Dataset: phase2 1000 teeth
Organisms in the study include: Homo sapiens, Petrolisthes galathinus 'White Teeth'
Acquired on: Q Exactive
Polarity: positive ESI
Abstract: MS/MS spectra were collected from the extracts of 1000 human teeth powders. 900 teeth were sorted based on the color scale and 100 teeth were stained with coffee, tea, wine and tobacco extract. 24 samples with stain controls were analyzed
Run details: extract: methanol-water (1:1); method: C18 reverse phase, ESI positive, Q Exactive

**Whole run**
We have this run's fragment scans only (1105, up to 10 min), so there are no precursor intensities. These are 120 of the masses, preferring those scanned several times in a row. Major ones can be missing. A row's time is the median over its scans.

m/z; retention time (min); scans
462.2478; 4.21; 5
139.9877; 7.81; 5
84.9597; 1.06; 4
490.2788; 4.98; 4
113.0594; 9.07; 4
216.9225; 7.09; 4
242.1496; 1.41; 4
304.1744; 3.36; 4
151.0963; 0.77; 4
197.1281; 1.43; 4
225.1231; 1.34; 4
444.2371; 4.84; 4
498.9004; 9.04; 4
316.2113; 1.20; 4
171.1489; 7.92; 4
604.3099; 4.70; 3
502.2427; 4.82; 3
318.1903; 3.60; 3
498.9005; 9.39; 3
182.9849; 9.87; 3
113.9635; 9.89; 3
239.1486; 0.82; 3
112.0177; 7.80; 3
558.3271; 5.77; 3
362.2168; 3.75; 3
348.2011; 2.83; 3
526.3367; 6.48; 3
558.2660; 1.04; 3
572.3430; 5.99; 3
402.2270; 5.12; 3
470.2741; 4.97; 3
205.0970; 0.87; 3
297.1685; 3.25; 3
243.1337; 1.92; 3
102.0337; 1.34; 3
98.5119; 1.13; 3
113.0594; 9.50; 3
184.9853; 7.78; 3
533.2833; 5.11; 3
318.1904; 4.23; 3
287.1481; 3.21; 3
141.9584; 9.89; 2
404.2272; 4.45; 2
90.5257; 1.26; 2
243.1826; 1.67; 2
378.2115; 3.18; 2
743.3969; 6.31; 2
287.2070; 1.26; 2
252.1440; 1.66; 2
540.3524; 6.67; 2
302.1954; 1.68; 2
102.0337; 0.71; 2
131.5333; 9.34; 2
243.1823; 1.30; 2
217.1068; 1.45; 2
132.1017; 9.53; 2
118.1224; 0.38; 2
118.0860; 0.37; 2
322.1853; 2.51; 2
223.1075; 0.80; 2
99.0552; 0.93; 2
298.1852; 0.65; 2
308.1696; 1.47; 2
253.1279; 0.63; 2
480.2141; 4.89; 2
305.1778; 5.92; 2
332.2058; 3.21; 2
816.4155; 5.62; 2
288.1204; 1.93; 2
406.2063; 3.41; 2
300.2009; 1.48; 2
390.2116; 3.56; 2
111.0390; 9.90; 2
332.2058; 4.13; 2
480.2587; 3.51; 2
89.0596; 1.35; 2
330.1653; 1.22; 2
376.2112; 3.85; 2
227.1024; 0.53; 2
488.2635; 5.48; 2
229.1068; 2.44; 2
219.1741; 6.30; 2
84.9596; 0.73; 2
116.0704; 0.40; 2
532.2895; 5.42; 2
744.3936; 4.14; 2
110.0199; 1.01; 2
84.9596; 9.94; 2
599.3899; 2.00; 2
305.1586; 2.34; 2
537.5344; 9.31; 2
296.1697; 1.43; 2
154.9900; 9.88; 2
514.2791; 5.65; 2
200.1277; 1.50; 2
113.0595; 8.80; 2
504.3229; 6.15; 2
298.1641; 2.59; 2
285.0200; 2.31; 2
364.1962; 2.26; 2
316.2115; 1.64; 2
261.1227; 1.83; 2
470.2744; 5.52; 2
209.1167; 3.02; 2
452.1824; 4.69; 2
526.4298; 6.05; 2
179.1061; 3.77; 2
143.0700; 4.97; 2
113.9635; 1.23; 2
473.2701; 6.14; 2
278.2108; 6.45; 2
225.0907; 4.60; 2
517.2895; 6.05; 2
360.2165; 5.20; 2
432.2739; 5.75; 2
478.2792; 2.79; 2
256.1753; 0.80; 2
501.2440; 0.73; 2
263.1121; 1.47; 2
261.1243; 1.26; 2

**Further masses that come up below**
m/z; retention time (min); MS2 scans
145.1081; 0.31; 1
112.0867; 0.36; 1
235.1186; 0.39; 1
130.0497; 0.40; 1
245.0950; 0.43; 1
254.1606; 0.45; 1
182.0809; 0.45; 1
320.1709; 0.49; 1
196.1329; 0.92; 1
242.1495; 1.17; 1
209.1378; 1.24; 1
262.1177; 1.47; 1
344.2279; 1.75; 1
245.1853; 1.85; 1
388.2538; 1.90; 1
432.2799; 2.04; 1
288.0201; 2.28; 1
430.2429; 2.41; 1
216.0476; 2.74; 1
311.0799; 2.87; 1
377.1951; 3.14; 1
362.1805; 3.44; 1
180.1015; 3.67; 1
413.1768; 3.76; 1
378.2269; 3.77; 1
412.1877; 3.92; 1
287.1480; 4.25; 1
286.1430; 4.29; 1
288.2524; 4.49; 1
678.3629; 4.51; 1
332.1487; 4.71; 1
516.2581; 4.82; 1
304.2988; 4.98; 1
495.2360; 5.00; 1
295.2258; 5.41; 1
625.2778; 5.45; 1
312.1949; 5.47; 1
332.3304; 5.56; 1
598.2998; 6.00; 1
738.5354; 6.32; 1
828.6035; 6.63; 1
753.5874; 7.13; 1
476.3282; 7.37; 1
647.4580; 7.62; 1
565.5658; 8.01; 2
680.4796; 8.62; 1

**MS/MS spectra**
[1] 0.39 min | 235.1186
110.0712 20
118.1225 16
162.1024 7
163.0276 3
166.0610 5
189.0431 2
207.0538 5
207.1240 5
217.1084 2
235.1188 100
C11H14N4O2, seen as [M+H]+; assigned to Cyclo(his-pro), O=C1C(Cc2cnc[nH]2)N=C(O)C2CCCN12.
Chance of each structure for C11H14N4O2 [M+H]+:
  0.95 Cyclo(his-pro), O=C1C(Cc2cnc[nH]2)N=C(O)C2CCCN12
  0.05 none of these
Peak formulas, by exact mass:
  110.0712: C5H8N3+ histidine immonium
  162.1024: C9H12N3+ (C2H3NO2 lost)
  166.0610: C7H8N3O2+ (C4H7N lost)
  207.1240: C10H15N4O+ (CO lost)
  217.1084: C11H13N4O+ (H2O lost)
  235.1188: C11H15N4O2+ (precursor)

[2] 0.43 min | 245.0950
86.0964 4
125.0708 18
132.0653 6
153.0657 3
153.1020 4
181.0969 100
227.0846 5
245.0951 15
[M+H]+ of C10H16N2O3S; a weak lead is Cyclo(L-Pro-OMet), C[S+]([O-])CCC1NC(=O)C2CCCN2C1=O or something close to it.
Peak formulas, by exact mass:
  86.0964: C5H12N+
  125.0708: C6H9N2O+
  132.0653: C5H10NO3+
  181.0969: C9H13N2O2+ (CH4OS lost)
  227.0846: C10H15N2O2S+ (H2O lost)
  245.0951: C10H17N2O3S+ (precursor)

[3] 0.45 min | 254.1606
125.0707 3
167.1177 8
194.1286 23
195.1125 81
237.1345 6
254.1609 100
[M+H]+ of C11H19N5O2; a weak lead is Verpacamide A, NC(N)=NCCCC1NC(=O)C2CCCN2C1=O or something close to it. Class: Carboxylic acids and derivatives.
Peak formulas, by exact mass:
  167.1177: C9H15N2O+ (C2H5N3O lost)
  194.1286: C10H16N3O+ (CH4N2O lost)
  195.1125: C10H15N2O2+ (CH5N3 lost)
  237.1345: C11H17N4O2+ (NH3 lost)
  254.1609: C11H20N5O2+ (precursor)

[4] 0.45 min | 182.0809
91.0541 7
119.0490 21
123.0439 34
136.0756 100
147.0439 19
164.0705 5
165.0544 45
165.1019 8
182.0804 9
Level 2: Tyrosine | C9H11NO3 | [M+H]+ | NC(Cc1ccc(O)cc1)C(=O)O.
Peak formulas, by exact mass:
  91.0541: C7H7+ (C2H5NO3 lost)
  119.0490: C8H7O+ (CH5NO2 lost)
  123.0439: C7H7O2+ (C2H5NO lost)
  136.0756: C8H10NO+ (CH2O2 lost)
  147.0439: C9H7O2+ (H2O + NH3 lost)
  165.0544: C9H9O3+ (NH3 lost)
  182.0804: C9H12NO3+ (precursor)

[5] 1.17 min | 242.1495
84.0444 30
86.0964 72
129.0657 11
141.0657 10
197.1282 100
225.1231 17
[M+H]+ of C11H19N3O3; a weak lead is CC(C)CC1NC(=O)C(CCC(N)=O)NC1=O or something close to it.
Peak formulas, by exact mass:
  84.0444: C4H6NO+
  86.0964: C5H12N+
  129.0657: C5H9N2O2+
  141.0657: C6H9N2O2+
  197.1282: C10H17N2O2+ (CH3NO lost)
  225.1231: C11H17N2O3+ (NH3 lost)

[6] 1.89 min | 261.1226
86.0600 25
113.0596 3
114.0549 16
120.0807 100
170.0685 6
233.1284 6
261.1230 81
Tentative: cyclo(Phe-4-Hyp) (C14H16N2O3, [M+H]+), O=C1NC(Cc2ccccc2)C(=O)N2CC(O)CC12, or a close isomer. Could also be cyclo(-L-Phe-D-6-Hyp) (O=C1C(Cc2ccccc2)NC(=O)C2(O)CCCN12).
Peak formulas, by exact mass:
  114.0549: C5H8NO2+
  120.0807: C8H10N+
  233.1284: C13H17N2O2+ (CO lost)
  261.1230: C14H17N2O3+ (precursor)

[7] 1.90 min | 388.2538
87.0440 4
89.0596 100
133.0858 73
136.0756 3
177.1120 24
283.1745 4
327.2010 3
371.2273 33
C16H34O9, seen as [M+NH4]+; assigned to Octaethylene glycol, OCCOCCOCCOCCOCCOCCOCCOCCO.
Chance of each structure for C16H34O9 [M+NH4]+:
  0.91 Octaethylene glycol, OCCOCCOCCOCCOCCOCCOCCOCCO
  0.09 none of these
Peak formulas, by exact mass:
  87.0440: C4H7O2+
  89.0596: C4H9O2+ (*CCOCCO)
  133.0858: C6H13O3+ (*CCOCCOCCO)
  177.1120: C8H17O4+ (*CCOCCOCCOCCO)
  283.1745: C12H27O7+ (*OCCOCCOCCOCCOCCOCCO)
  371.2273: C16H35O9+ (NH3 lost)

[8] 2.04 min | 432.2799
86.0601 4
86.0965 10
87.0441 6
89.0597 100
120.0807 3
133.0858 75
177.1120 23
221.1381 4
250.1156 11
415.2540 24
[M+NH4]+ of C18H38O10, probably Nonaethylene glycol, OCCOCCOCCOCCOCCOCCOCCOCCOCCO. Class: Organooxygen compounds.
Chance of each structure for C18H38O10 [M+NH4]+:
  0.87 Nonaethylene glycol, OCCOCCOCCOCCOCCOCCOCCOCCOCCO
  0.13 none of these
Peak formulas, by exact mass:
  87.0441: C4H7O2+
  89.0597: C4H9O2+ (*CCOCCO)
  133.0858: C6H13O3+ (*CCOCCOCCO)
  177.1120: C8H17O4+ (*CCOCCOCCOCCO)
  415.2540: C18H39O10+ (NH3 lost)

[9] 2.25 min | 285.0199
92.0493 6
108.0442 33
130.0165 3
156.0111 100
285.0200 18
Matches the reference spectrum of Sulfachloropyridazine. Formula C10H9ClN4O2S, ion [M+H]+, structure c1cc(Cl)nnc1NS(=O)(=O)c1ccc(N)cc1.
Peak formulas, by exact mass:
  92.0493: C6H6N+ (*c1ccc(N)cc1)
  108.0442: C6H6NO+
  130.0165: C4H5ClN3+ (*Nc1ccc(Cl)nn1)
  156.0111: C6H6NO2S+ (*S(=O)(=O)c1ccc(N)cc1)
  285.0200: C10H10ClN4O2S+ (precursor)

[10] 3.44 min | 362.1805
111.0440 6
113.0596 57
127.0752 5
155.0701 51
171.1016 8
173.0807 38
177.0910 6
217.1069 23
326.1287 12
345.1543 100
[M+NH4]+ of C16H24O8; best candidate, uncertain: 1,4,11,14-tetraoxacycloicosane-5,10,15,20-tetrone, O=C1CCCCC(=O)OCCOC(=O)CCCCC(=O)OCCO1. Class: Carboxylic acids and derivatives.
Chance of each structure for C16H24O8 [M+NH4]+:
  0.51 1,4,11,14-tetraoxacycloicosane-5,10,15,20-tetrone, O=C1CCCCC(=O)OCCOC(=O)CCCCC(=O)OCCO1
  0.03 1,6,11,16-tetraoxacycloicosane-2,5,12,15-tetrone, O=C1CCC(=O)OCCCCOC(=O)CCC(=O)OCCCCO1
  0.46 none of these
Peak formulas, by exact mass:
  111.0440: C6H7O2+
  113.0596: C6H9O2+
  127.0752: C7H11O2+
  155.0701: C8H11O3+
  171.1016: C9H15O3+
  173.0807: C8H13O4+
  177.0910: C11H13O2+
  217.1069: C10H17O5+
  345.1543: C16H25O8+ (NH3 lost)

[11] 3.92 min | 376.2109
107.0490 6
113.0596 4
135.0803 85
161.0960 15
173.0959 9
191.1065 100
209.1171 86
Putatively Bisphenol A (2,3-dihydroxypropyl) glycidyl ether (C21H26O5, [M+NH4]+): c1cc(OCC(O)CO)ccc1C(C)(C)c1ccc(OCC2CO2)cc1.
Peak formulas, by exact mass:
  135.0803: C9H11O+
  161.0960: C11H13O+
  173.0959: C12H13O+
  191.1065: C12H15O2+ (*C(C)(C)c1ccc(OCC2CO2)cc1)
  209.1171: C12H17O3+ (*C(C)(C)c1ccc(OCC(O)CO)cc1)

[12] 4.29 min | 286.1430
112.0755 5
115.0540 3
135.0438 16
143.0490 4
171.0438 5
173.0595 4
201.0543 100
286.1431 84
[M+H]+ of Piperine (C17H19NO3); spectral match. O=C(C=CC=Cc1ccc2c(c1)OCO2)N1CCCCC1.
Peak formulas, by exact mass:
  112.0755: C6H10NO+ (*C(=O)N1CCCCC1)
  115.0540: C9H7+
  135.0438: C8H7O2+
  143.0490: C10H7O+
  171.0438: C11H7O2+
  173.0595: C11H9O2+ (*C=CC=Cc1ccc2c(c1)OCO2)
  201.0543: C12H9O3+ (*C(=O)C=CC=Cc1ccc2c(c1)OCO2)
  286.1431: C17H20NO3+ (precursor)

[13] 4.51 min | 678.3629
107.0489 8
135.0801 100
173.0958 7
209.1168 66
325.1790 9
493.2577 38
[M+NH4]+ of C39H48O9; best candidate, uncertain: CC(C)(c1ccc(OCC(O)CO)cc1)c1ccc(OCC(O)COc2ccc(C(C)(C)c3ccc(OCC(O)CO)cc3)cc2)cc1.
Chance of each structure for C39H48O9 [M+NH4]+:
  0.56 CC(C)(c1ccc(OCC(O)CO)cc1)c1ccc(OCC(O)COc2ccc(C(C)(C)c3ccc(OCC(O)CO)cc3)cc2)cc1
  0.09 COC(O)COc1ccc(C(C)(C)c2ccc(OCC(O)COc3ccc(C(C)(C)c4ccc(OCC(O)OC)cc4)cc3)cc2)cc1
  0.35 none of these
Peak formulas, by exact mass:
  107.0489: C7H7O+
  135.0801: C9H11O+
  173.0958: C12H13O+
  209.1168: C12H17O3+
  325.1790: C21H25O3+
  493.2577: C30H37O6+

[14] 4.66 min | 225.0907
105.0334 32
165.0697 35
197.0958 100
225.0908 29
[M+H-H2O]+ of C15H14O3; best candidate, uncertain: methyl 2-hydroxy-2,2-diphenylacetate, COC(=O)C(O)(c1ccccc1)c1ccccc1.
Chance of each structure for C15H14O3 [M+H-H2O]+:
  0.69 methyl 2-hydroxy-2,2-diphenylacetate, COC(=O)C(O)(c1ccccc1)c1ccccc1
  0.31 none of these
Peak formulas, by exact mass:
  105.0334: C7H5O+
  165.0697: C13H9+ (C2H4O2 lost)
  197.0958: C14H13O+ (CO lost)
  225.0908: C15H13O2+ (precursor)

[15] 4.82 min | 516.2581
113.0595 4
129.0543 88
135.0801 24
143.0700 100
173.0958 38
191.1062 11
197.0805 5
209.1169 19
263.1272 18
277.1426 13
[M+NH4]+ of C28H34O8; best candidate, uncertain: C=CC(=O)OCC(O)COc1ccc(C(C)(C)c2ccc(OCC(O)COC(=O)C(=C)C)cc2)cc1.
Chance of each structure for C28H34O8 [M+NH4]+:
  0.69 C=CC(=O)OCC(O)COc1ccc(C(C)(C)c2ccc(OCC(O)COC(=O)C(=C)C)cc2)cc1
  0.04 C=CC(=O)OCC(O)COc1ccc(C(C)(C)c2ccc(OCC(O)COCC(=C)C=O)cc2)cc1
  0.27 none of these
Peak formulas, by exact mass:
  129.0543: C6H9O3+
  135.0801: C9H11O+
  143.0700: C7H11O3+
  173.0958: C12H13O+
  191.1062: C12H15O2+
  197.0805: C10H13O4+
  209.1169: C12H17O3+
  263.1272: C15H19O4+
  277.1426: C16H21O4+

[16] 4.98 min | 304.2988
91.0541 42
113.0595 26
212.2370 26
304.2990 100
[M]+ of C21H38N: Benzododecinium, CCCCCCCCCCCC[N+](C)(C)Cc1ccccc1, or an isomer much like it.
Peak formulas, by exact mass:
  91.0541: C7H7+
  212.2370: C14H30N+ (C7H8 lost)
  304.2990: C21H38N+ (precursor)

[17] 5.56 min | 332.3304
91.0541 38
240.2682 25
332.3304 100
[M]+ of C23H42N: Benzyl-dimethyl-tetradecylammonium, CCCCCCCCCCCCCC[N+](C)(C)Cc1ccccc1, or an isomer much like it. Class: Benzene and substituted derivatives.
Peak formulas, by exact mass:
  91.0541: C7H7+
  240.2682: C16H34N+ (C7H8 lost)
  332.3304: C23H42N+ (precursor)

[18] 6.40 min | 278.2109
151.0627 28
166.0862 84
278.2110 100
C17H27NO2, seen as [M+H]+; assigned to 2-Ethylhexyl 4-(dimethylamino)benzoate, CCCCC(CC)COC(=O)c1ccc(N(C)C)cc1. Class: Benzene and substituted derivatives.
Chance of each structure for C17H27NO2 [M+H]+:
  0.93 2-Ethylhexyl 4-(dimethylamino)benzoate, CCCCC(CC)COC(=O)c1ccc(N(C)C)cc1
  0.07 none of these
Peak formulas, by exact mass:
  151.0627: C8H9NO2+•
  166.0862: C9H12NO2+ (*OC(=O)c1ccc(N(C)C)cc1)
  278.2110: C17H28NO2+ (precursor)

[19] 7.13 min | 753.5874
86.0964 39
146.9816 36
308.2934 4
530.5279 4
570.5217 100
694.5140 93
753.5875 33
Lipid SM 36:1;O2 (C41H83N2O6P, [M+Na]+); chains and positions are not fixed.
Peak formulas, by exact mass:
  86.0964: C5H12N+
  146.9816: C2H5NaO4P+
  694.5140: C38H74NNaO6P+ (C3H9N lost)
  753.5875: C41H83N2NaO6P+ (precursor)

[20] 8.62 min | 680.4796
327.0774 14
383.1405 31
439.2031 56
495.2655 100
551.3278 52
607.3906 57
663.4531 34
[M+NH4]+ of C42H63O4P, probably Tris(2,4-di-tert-butylphenyl)phosphate, CC(C)(C)c1ccc(OP(=O)(Oc2ccc(C(C)(C)C)cc2C(C)(C)C)Oc2ccc(C(C)(C)C)cc2C(C)(C)C)c(C(C)(C)C)c1.
Chance of each structure for C42H63O4P [M+NH4]+:
  0.84 Tris(2,4-di-tert-butylphenyl)phosphate, CC(C)(C)c1ccc(OP(=O)(Oc2ccc(C(C)(C)C)cc2C(C)(C)C)Oc2ccc(C(C)(C)C)cc2C(C)(C)C)c(C(C)(C)C)c1
  0.16 none of these
Peak formulas, by exact mass:
  327.0774: C18H16O4P+
  383.1405: C22H24O4P+
  439.2031: C26H32O4P+
  495.2655: C30H40O4P+
  551.3278: C34H48O4P+
  607.3906: C38H56O4P+ (C4H11N lost)
  663.4531: C42H64O4P+ (NH3 lost)

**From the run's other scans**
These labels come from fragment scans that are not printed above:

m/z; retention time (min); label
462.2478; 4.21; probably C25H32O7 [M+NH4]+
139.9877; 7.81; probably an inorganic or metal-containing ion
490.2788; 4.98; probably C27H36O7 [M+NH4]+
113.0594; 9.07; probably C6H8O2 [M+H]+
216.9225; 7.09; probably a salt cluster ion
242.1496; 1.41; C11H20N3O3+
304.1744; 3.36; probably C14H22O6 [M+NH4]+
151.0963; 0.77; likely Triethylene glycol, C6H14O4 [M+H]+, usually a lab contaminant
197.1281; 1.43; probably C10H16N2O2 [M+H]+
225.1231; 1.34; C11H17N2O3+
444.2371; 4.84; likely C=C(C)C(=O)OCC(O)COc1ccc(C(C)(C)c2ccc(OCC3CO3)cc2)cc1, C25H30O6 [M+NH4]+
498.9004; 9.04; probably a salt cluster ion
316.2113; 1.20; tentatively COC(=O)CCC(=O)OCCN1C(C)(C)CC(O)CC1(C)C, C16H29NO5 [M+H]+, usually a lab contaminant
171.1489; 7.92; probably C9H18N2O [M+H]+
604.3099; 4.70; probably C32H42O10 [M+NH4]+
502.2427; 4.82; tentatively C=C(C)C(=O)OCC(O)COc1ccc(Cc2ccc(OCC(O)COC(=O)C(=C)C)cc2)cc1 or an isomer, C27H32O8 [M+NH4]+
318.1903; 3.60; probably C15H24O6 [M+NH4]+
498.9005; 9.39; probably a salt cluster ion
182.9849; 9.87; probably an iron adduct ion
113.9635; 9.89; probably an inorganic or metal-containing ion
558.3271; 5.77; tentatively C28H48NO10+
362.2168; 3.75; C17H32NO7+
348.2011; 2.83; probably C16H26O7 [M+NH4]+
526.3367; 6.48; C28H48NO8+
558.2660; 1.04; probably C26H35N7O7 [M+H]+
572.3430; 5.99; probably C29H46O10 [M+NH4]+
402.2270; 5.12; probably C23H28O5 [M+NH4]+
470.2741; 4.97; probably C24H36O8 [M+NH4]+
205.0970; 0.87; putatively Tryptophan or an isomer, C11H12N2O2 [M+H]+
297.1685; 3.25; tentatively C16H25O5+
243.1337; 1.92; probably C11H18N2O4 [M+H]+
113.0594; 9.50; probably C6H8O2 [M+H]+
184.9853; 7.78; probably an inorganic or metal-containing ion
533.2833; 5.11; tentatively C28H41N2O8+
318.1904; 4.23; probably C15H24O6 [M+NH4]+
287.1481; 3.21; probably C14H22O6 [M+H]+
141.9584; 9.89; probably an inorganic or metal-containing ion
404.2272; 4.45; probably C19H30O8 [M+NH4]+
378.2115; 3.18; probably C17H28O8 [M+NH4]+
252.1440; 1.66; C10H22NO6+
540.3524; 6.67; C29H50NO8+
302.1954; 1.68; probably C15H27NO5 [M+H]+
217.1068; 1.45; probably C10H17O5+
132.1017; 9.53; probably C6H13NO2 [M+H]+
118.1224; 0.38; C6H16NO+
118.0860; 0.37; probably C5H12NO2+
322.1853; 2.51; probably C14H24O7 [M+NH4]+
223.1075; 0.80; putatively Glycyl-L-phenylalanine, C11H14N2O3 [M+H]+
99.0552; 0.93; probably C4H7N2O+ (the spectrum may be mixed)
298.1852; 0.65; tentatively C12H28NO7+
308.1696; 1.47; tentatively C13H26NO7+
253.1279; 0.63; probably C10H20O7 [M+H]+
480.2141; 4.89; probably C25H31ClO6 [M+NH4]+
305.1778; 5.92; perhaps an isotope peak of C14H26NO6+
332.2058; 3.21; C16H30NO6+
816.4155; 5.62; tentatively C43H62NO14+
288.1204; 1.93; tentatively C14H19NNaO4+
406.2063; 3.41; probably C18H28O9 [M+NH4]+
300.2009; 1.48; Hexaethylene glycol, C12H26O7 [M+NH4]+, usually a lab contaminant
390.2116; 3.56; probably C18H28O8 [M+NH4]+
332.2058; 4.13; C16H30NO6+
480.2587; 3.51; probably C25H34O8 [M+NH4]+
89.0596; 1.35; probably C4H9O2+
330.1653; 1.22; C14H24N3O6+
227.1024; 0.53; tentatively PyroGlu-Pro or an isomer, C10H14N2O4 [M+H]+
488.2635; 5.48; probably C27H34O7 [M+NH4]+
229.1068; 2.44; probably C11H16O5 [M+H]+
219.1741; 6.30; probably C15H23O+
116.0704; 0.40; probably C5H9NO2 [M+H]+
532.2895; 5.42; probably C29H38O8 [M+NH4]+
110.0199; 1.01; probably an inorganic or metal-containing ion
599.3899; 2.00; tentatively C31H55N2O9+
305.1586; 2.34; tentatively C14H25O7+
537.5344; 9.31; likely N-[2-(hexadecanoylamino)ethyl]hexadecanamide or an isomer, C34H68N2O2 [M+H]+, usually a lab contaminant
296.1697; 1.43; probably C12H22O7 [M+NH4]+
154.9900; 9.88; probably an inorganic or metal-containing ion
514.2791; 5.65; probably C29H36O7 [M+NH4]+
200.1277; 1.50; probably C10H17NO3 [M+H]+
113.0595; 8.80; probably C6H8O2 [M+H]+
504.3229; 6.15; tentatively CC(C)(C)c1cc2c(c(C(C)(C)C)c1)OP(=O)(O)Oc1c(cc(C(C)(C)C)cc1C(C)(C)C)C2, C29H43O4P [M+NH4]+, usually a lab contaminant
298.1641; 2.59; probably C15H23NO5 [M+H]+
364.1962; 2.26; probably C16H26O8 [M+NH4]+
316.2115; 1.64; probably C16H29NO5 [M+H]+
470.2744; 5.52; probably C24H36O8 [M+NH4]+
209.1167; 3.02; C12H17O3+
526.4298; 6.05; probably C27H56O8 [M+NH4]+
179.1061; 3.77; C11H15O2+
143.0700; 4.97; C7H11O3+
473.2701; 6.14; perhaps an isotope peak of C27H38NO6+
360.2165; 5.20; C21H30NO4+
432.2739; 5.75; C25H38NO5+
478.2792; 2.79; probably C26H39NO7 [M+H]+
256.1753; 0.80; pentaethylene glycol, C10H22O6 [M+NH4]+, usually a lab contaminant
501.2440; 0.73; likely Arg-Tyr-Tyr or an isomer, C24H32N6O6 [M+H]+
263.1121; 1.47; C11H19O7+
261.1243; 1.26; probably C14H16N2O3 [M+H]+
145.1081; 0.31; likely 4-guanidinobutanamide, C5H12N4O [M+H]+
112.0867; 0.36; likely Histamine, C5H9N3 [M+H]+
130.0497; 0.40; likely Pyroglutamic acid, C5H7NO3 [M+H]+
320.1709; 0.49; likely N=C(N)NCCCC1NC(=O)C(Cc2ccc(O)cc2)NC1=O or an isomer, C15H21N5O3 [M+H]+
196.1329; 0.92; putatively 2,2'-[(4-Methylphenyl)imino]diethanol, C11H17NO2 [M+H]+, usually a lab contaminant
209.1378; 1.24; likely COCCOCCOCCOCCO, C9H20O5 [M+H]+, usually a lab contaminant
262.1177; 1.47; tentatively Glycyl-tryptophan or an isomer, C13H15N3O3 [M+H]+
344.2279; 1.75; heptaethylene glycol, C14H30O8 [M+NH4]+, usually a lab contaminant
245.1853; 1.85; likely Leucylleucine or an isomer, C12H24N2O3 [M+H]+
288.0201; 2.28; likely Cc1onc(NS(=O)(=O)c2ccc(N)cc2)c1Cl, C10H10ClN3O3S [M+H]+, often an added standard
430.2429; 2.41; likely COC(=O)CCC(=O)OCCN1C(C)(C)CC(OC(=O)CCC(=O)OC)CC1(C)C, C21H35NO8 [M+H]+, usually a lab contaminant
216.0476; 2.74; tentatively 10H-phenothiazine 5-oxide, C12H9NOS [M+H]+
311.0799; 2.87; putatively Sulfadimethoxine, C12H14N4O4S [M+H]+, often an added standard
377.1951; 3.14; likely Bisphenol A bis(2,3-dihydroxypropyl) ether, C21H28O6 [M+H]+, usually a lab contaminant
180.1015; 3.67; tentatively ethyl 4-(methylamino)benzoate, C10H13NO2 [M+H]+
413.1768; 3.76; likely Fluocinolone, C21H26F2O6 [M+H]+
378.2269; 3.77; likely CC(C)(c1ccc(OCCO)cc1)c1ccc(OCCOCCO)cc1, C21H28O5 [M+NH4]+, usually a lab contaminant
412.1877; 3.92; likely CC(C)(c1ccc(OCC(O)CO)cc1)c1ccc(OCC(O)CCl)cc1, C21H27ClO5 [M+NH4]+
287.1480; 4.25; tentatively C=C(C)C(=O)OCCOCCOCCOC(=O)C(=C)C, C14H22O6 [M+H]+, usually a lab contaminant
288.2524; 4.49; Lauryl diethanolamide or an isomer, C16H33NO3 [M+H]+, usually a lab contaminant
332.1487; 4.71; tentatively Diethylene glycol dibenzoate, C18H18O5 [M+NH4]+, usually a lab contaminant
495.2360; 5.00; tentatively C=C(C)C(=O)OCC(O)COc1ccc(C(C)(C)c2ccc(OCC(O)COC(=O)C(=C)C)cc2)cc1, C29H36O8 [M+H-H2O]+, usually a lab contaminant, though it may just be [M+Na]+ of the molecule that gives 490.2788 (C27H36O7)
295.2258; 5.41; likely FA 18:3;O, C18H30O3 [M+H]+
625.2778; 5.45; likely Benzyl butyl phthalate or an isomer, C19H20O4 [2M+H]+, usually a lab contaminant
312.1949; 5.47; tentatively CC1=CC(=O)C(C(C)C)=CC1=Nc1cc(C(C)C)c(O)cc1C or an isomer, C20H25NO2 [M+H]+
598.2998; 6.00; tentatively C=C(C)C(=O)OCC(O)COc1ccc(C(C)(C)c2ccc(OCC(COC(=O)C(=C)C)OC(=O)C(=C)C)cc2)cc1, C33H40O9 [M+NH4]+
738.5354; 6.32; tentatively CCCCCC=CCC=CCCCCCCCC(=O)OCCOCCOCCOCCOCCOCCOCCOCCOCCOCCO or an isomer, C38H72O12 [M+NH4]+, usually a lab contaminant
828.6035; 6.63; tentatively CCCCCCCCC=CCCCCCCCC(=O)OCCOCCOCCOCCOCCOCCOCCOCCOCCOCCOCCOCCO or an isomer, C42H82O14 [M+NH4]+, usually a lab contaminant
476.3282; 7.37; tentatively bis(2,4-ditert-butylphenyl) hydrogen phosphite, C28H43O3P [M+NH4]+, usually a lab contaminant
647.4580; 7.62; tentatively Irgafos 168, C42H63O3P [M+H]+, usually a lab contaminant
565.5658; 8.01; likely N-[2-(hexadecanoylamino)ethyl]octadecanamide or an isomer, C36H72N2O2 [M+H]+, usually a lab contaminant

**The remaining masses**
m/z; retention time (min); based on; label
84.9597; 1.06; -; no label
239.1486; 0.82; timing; probably [M+H]+ of the molecule that gives 256.1753 (pentaethylene glycol), usually a lab contaminant
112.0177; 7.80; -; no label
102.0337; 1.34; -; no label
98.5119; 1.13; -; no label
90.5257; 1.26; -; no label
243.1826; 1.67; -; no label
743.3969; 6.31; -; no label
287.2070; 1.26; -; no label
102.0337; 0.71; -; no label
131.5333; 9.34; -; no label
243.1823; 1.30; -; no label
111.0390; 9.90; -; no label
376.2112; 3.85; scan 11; putatively Bisphenol A (2,3-dihydroxypropyl) glycidyl ether, C21H26O5 [M+NH4]+, usually a lab contaminant
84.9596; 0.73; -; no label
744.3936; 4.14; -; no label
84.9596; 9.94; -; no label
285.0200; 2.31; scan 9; putatively Sulfachloropyridazine, C10H9ClN4O2S [M+H]+, often an added standard
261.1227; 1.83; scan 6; tentatively cyclo(Phe-4-Hyp) or an isomer, C14H16N2O3 [M+H]+
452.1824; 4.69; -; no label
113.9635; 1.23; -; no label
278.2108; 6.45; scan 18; 2-Ethylhexyl 4-(dimethylamino)benzoate, C17H27NO2 [M+H]+
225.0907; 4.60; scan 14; tentatively methyl 2-hydroxy-2,2-diphenylacetate, C15H14O3 [M+H-H2O]+
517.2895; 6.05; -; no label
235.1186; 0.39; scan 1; Cyclo(his-pro), C11H14N4O2 [M+H]+
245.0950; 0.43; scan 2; tentatively Cyclo(L-Pro-OMet) or an isomer, C10H16N2O3S [M+H]+
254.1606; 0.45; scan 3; tentatively Verpacamide A or an isomer, C11H19N5O2 [M+H]+
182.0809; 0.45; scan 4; putatively Tyrosine, C9H11NO3 [M+H]+
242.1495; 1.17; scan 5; tentatively CC(C)CC1NC(=O)C(CCC(N)=O)NC1=O or an isomer, C11H19N3O3 [M+H]+
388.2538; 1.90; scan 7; Octaethylene glycol, C16H34O9 [M+NH4]+, usually a lab contaminant
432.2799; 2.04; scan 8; likely Nonaethylene glycol, C18H38O10 [M+NH4]+, usually a lab contaminant
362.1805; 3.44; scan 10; tentatively 1,4,11,14-tetraoxacycloicosane-5,10,15,20-tetrone, C16H24O8 [M+NH4]+, usually a lab contaminant
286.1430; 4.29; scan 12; putatively Piperine, C17H19NO3 [M+H]+
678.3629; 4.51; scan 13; tentatively CC(C)(c1ccc(OCC(O)CO)cc1)c1ccc(OCC(O)COc2ccc(C(C)(C)c3ccc(OCC(O)CO)cc3)cc2)cc1, C39H48O9 [M+NH4]+, usually a lab contaminant
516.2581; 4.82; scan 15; tentatively C=CC(=O)OCC(O)COc1ccc(C(C)(C)c2ccc(OCC(O)COC(=O)C(=C)C)cc2)cc1, C28H34O8 [M+NH4]+
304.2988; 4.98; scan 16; Benzododecinium or an isomer, C21H38N [M]+, usually a lab contaminant
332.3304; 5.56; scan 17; Benzyl-dimethyl-tetradecylammonium or an isomer, C23H42N [M]+, usually a lab contaminant
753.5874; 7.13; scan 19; SM 36:1;O2, C41H83N2O6P [M+Na]+
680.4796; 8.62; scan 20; likely Tris(2,4-di-tert-butylphenyl)phosphate, C42H63O4P [M+NH4]+, usually a lab contaminant

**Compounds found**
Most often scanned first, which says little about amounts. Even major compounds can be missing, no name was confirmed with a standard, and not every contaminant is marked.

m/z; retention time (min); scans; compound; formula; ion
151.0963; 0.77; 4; likely Triethylene glycol, usually a lab contaminant; C6H14O4; [M+H]+
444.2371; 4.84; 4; likely C=C(C)C(=O)OCC(O)COc1ccc(C(C)(C)c2ccc(OCC3CO3)cc2)cc1; C25H30O6; [M+NH4]+
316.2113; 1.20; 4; tentatively COC(=O)CCC(=O)OCCN1C(C)(C)CC(O)CC1(C)C, usually a lab contaminant; C16H29NO5; [M+H]+
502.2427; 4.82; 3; tentatively C=C(C)C(=O)OCC(O)COc1ccc(Cc2ccc(OCC(O)COC(=O)C(=C)C)cc2)cc1 or an isomer; C27H32O8; [M+NH4]+
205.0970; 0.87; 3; putatively Tryptophan or an isomer; C11H12N2O2; [M+H]+
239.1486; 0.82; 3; pentaethylene glycol, usually a lab contaminant; C10H22O6; probably [M+H]+
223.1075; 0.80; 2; putatively Glycyl-L-phenylalanine; C11H14N2O3; [M+H]+
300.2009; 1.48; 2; Hexaethylene glycol, usually a lab contaminant; C12H26O7; [M+NH4]+
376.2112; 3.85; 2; putatively Bisphenol A (2,3-dihydroxypropyl) glycidyl ether, usually a lab contaminant; C21H26O5; [M+NH4]+
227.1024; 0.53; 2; tentatively PyroGlu-Pro or an isomer; C10H14N2O4; [M+H]+
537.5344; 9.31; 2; likely N-[2-(hexadecanoylamino)ethyl]hexadecanamide or an isomer, usually a lab contaminant; C34H68N2O2; [M+H]+
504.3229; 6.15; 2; tentatively CC(C)(C)c1cc2c(c(C(C)(C)C)c1)OP(=O)(O)Oc1c(cc(C(C)(C)C)cc1C(C)(C)C)C2, usually a lab contaminant; C29H43O4P; [M+NH4]+
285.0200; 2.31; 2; putatively Sulfachloropyridazine, often an added standard; C10H9ClN4O2S; [M+H]+
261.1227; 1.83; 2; tentatively cyclo(Phe-4-Hyp) or an isomer; C14H16N2O3; [M+H]+
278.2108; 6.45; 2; 2-Ethylhexyl 4-(dimethylamino)benzoate; C17H27NO2; [M+H]+
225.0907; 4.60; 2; tentatively methyl 2-hydroxy-2,2-diphenylacetate; C15H14O3; [M+H-H2O]+
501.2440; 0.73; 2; likely Arg-Tyr-Tyr or an isomer; C24H32N6O6; [M+H]+
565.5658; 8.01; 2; likely N-[2-(hexadecanoylamino)ethyl]octadecanamide or an isomer, usually a lab contaminant; C36H72N2O2; [M+H]+
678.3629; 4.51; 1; tentatively CC(C)(c1ccc(OCC(O)CO)cc1)c1ccc(OCC(O)COc2ccc(C(C)(C)c3ccc(OCC(O)CO)cc3)cc2)cc1, usually a lab contaminant; C39H48O9; [M+NH4]+
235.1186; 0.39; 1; Cyclo(his-pro); C11H14N4O2; [M+H]+
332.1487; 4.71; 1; tentatively Diethylene glycol dibenzoate, usually a lab contaminant; C18H18O5; [M+NH4]+
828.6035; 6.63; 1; tentatively CCCCCCCCC=CCCCCCCCC(=O)OCCOCCOCCOCCOCCOCCOCCOCCOCCOCCOCCOCCO or an isomer, usually a lab contaminant; C42H82O14; [M+NH4]+
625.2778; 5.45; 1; likely Benzyl butyl phthalate or an isomer, usually a lab contaminant; C19H20O4; [2M+H]+
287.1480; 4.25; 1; tentatively C=C(C)C(=O)OCCOCCOCCOC(=O)C(=C)C, usually a lab contaminant; C14H22O6; [M+H]+
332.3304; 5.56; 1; Benzyl-dimethyl-tetradecylammonium or an isomer, usually a lab contaminant; C23H42N; [M]+
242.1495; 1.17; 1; tentatively CC(C)CC1NC(=O)C(CCC(N)=O)NC1=O or an isomer; C11H19N3O3; [M+H]+
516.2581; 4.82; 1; tentatively C=CC(=O)OCC(O)COc1ccc(C(C)(C)c2ccc(OCC(O)COC(=O)C(=C)C)cc2)cc1; C28H34O8; [M+NH4]+
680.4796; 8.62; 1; likely Tris(2,4-di-tert-butylphenyl)phosphate, usually a lab contaminant; C42H63O4P; [M+NH4]+
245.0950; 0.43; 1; tentatively Cyclo(L-Pro-OMet) or an isomer; C10H16N2O3S; [M+H]+
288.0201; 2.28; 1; likely Cc1onc(NS(=O)(=O)c2ccc(N)cc2)c1Cl, often an added standard; C10H10ClN3O3S; [M+H]+
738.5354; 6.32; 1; tentatively CCCCCC=CCC=CCCCCCCCC(=O)OCCOCCOCCOCCOCCOCCOCCOCCOCCOCCO or an isomer, usually a lab contaminant; C38H72O12; [M+NH4]+
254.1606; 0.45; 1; tentatively Verpacamide A or an isomer; C11H19N5O2; [M+H]+
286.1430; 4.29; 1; putatively Piperine; C17H19NO3; [M+H]+
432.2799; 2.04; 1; likely Nonaethylene glycol, usually a lab contaminant; C18H38O10; [M+NH4]+
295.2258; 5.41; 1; likely FA 18:3;O; C18H30O3; [M+H]+
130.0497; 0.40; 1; likely Pyroglutamic acid; C5H7NO3; [M+H]+
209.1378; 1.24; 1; likely COCCOCCOCCOCCO, usually a lab contaminant; C9H20O5; [M+H]+
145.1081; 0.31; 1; likely 4-guanidinobutanamide; C5H12N4O; [M+H]+
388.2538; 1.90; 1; Octaethylene glycol, usually a lab contaminant; C16H34O9; [M+NH4]+
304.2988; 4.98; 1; Benzododecinium or an isomer, usually a lab contaminant; C21H38N; [M]+
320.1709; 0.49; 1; likely N=C(N)NCCCC1NC(=O)C(Cc2ccc(O)cc2)NC1=O or an isomer; C15H21N5O3; [M+H]+
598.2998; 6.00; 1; tentatively C=C(C)C(=O)OCC(O)COc1ccc(C(C)(C)c2ccc(OCC(COC(=O)C(=C)C)OC(=O)C(=C)C)cc2)cc1; C33H40O9; [M+NH4]+
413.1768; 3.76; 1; likely Fluocinolone; C21H26F2O6; [M+H]+
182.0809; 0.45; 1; putatively Tyrosine; C9H11NO3; [M+H]+
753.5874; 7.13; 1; SM 36:1;O2; C41H83N2O6P; [M+Na]+
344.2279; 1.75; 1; heptaethylene glycol, usually a lab contaminant; C14H30O8; [M+NH4]+
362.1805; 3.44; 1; tentatively 1,4,11,14-tetraoxacycloicosane-5,10,15,20-tetrone, usually a lab contaminant; C16H24O8; [M+NH4]+
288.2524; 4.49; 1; Lauryl diethanolamide or an isomer, usually a lab contaminant; C16H33NO3; [M+H]+
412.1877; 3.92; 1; likely CC(C)(c1ccc(OCC(O)CO)cc1)c1ccc(OCC(O)CCl)cc1; C21H27ClO5; [M+NH4]+
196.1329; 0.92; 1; putatively 2,2'-[(4-Methylphenyl)imino]diethanol, usually a lab contaminant; C11H17NO2; [M+H]+
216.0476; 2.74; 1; tentatively 10H-phenothiazine 5-oxide; C12H9NOS; [M+H]+
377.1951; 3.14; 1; likely Bisphenol A bis(2,3-dihydroxypropyl) ether, usually a lab contaminant; C21H28O6; [M+H]+
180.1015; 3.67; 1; tentatively ethyl 4-(methylamino)benzoate; C10H13NO2; [M+H]+
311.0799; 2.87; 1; putatively Sulfadimethoxine, often an added standard; C12H14N4O4S; [M+H]+
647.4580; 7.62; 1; tentatively Irgafos 168, usually a lab contaminant; C42H63O3P; [M+H]+
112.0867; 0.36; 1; likely Histamine; C5H9N3; [M+H]+
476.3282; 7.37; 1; tentatively bis(2,4-ditert-butylphenyl) hydrogen phosphite, usually a lab contaminant; C28H43O3P; [M+NH4]+
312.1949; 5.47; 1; tentatively CC1=CC(=O)C(C(C)C)=CC1=Nc1cc(C(C)C)c(O)cc1C or an isomer; C20H25NO2; [M+H]+
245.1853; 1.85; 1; likely Leucylleucine or an isomer; C12H24N2O3; [M+H]+
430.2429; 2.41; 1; likely COC(=O)CCC(=O)OCCN1C(C)(C)CC(OC(=O)CCC(=O)OC)CC1(C)C, usually a lab contaminant; C21H35NO8; [M+H]+
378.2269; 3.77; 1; likely CC(C)(c1ccc(OCCO)cc1)c1ccc(OCCOCCO)cc1, usually a lab contaminant; C21H28O5; [M+NH4]+
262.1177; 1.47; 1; tentatively Glycyl-tryptophan or an isomer; C13H15N3O3; [M+H]+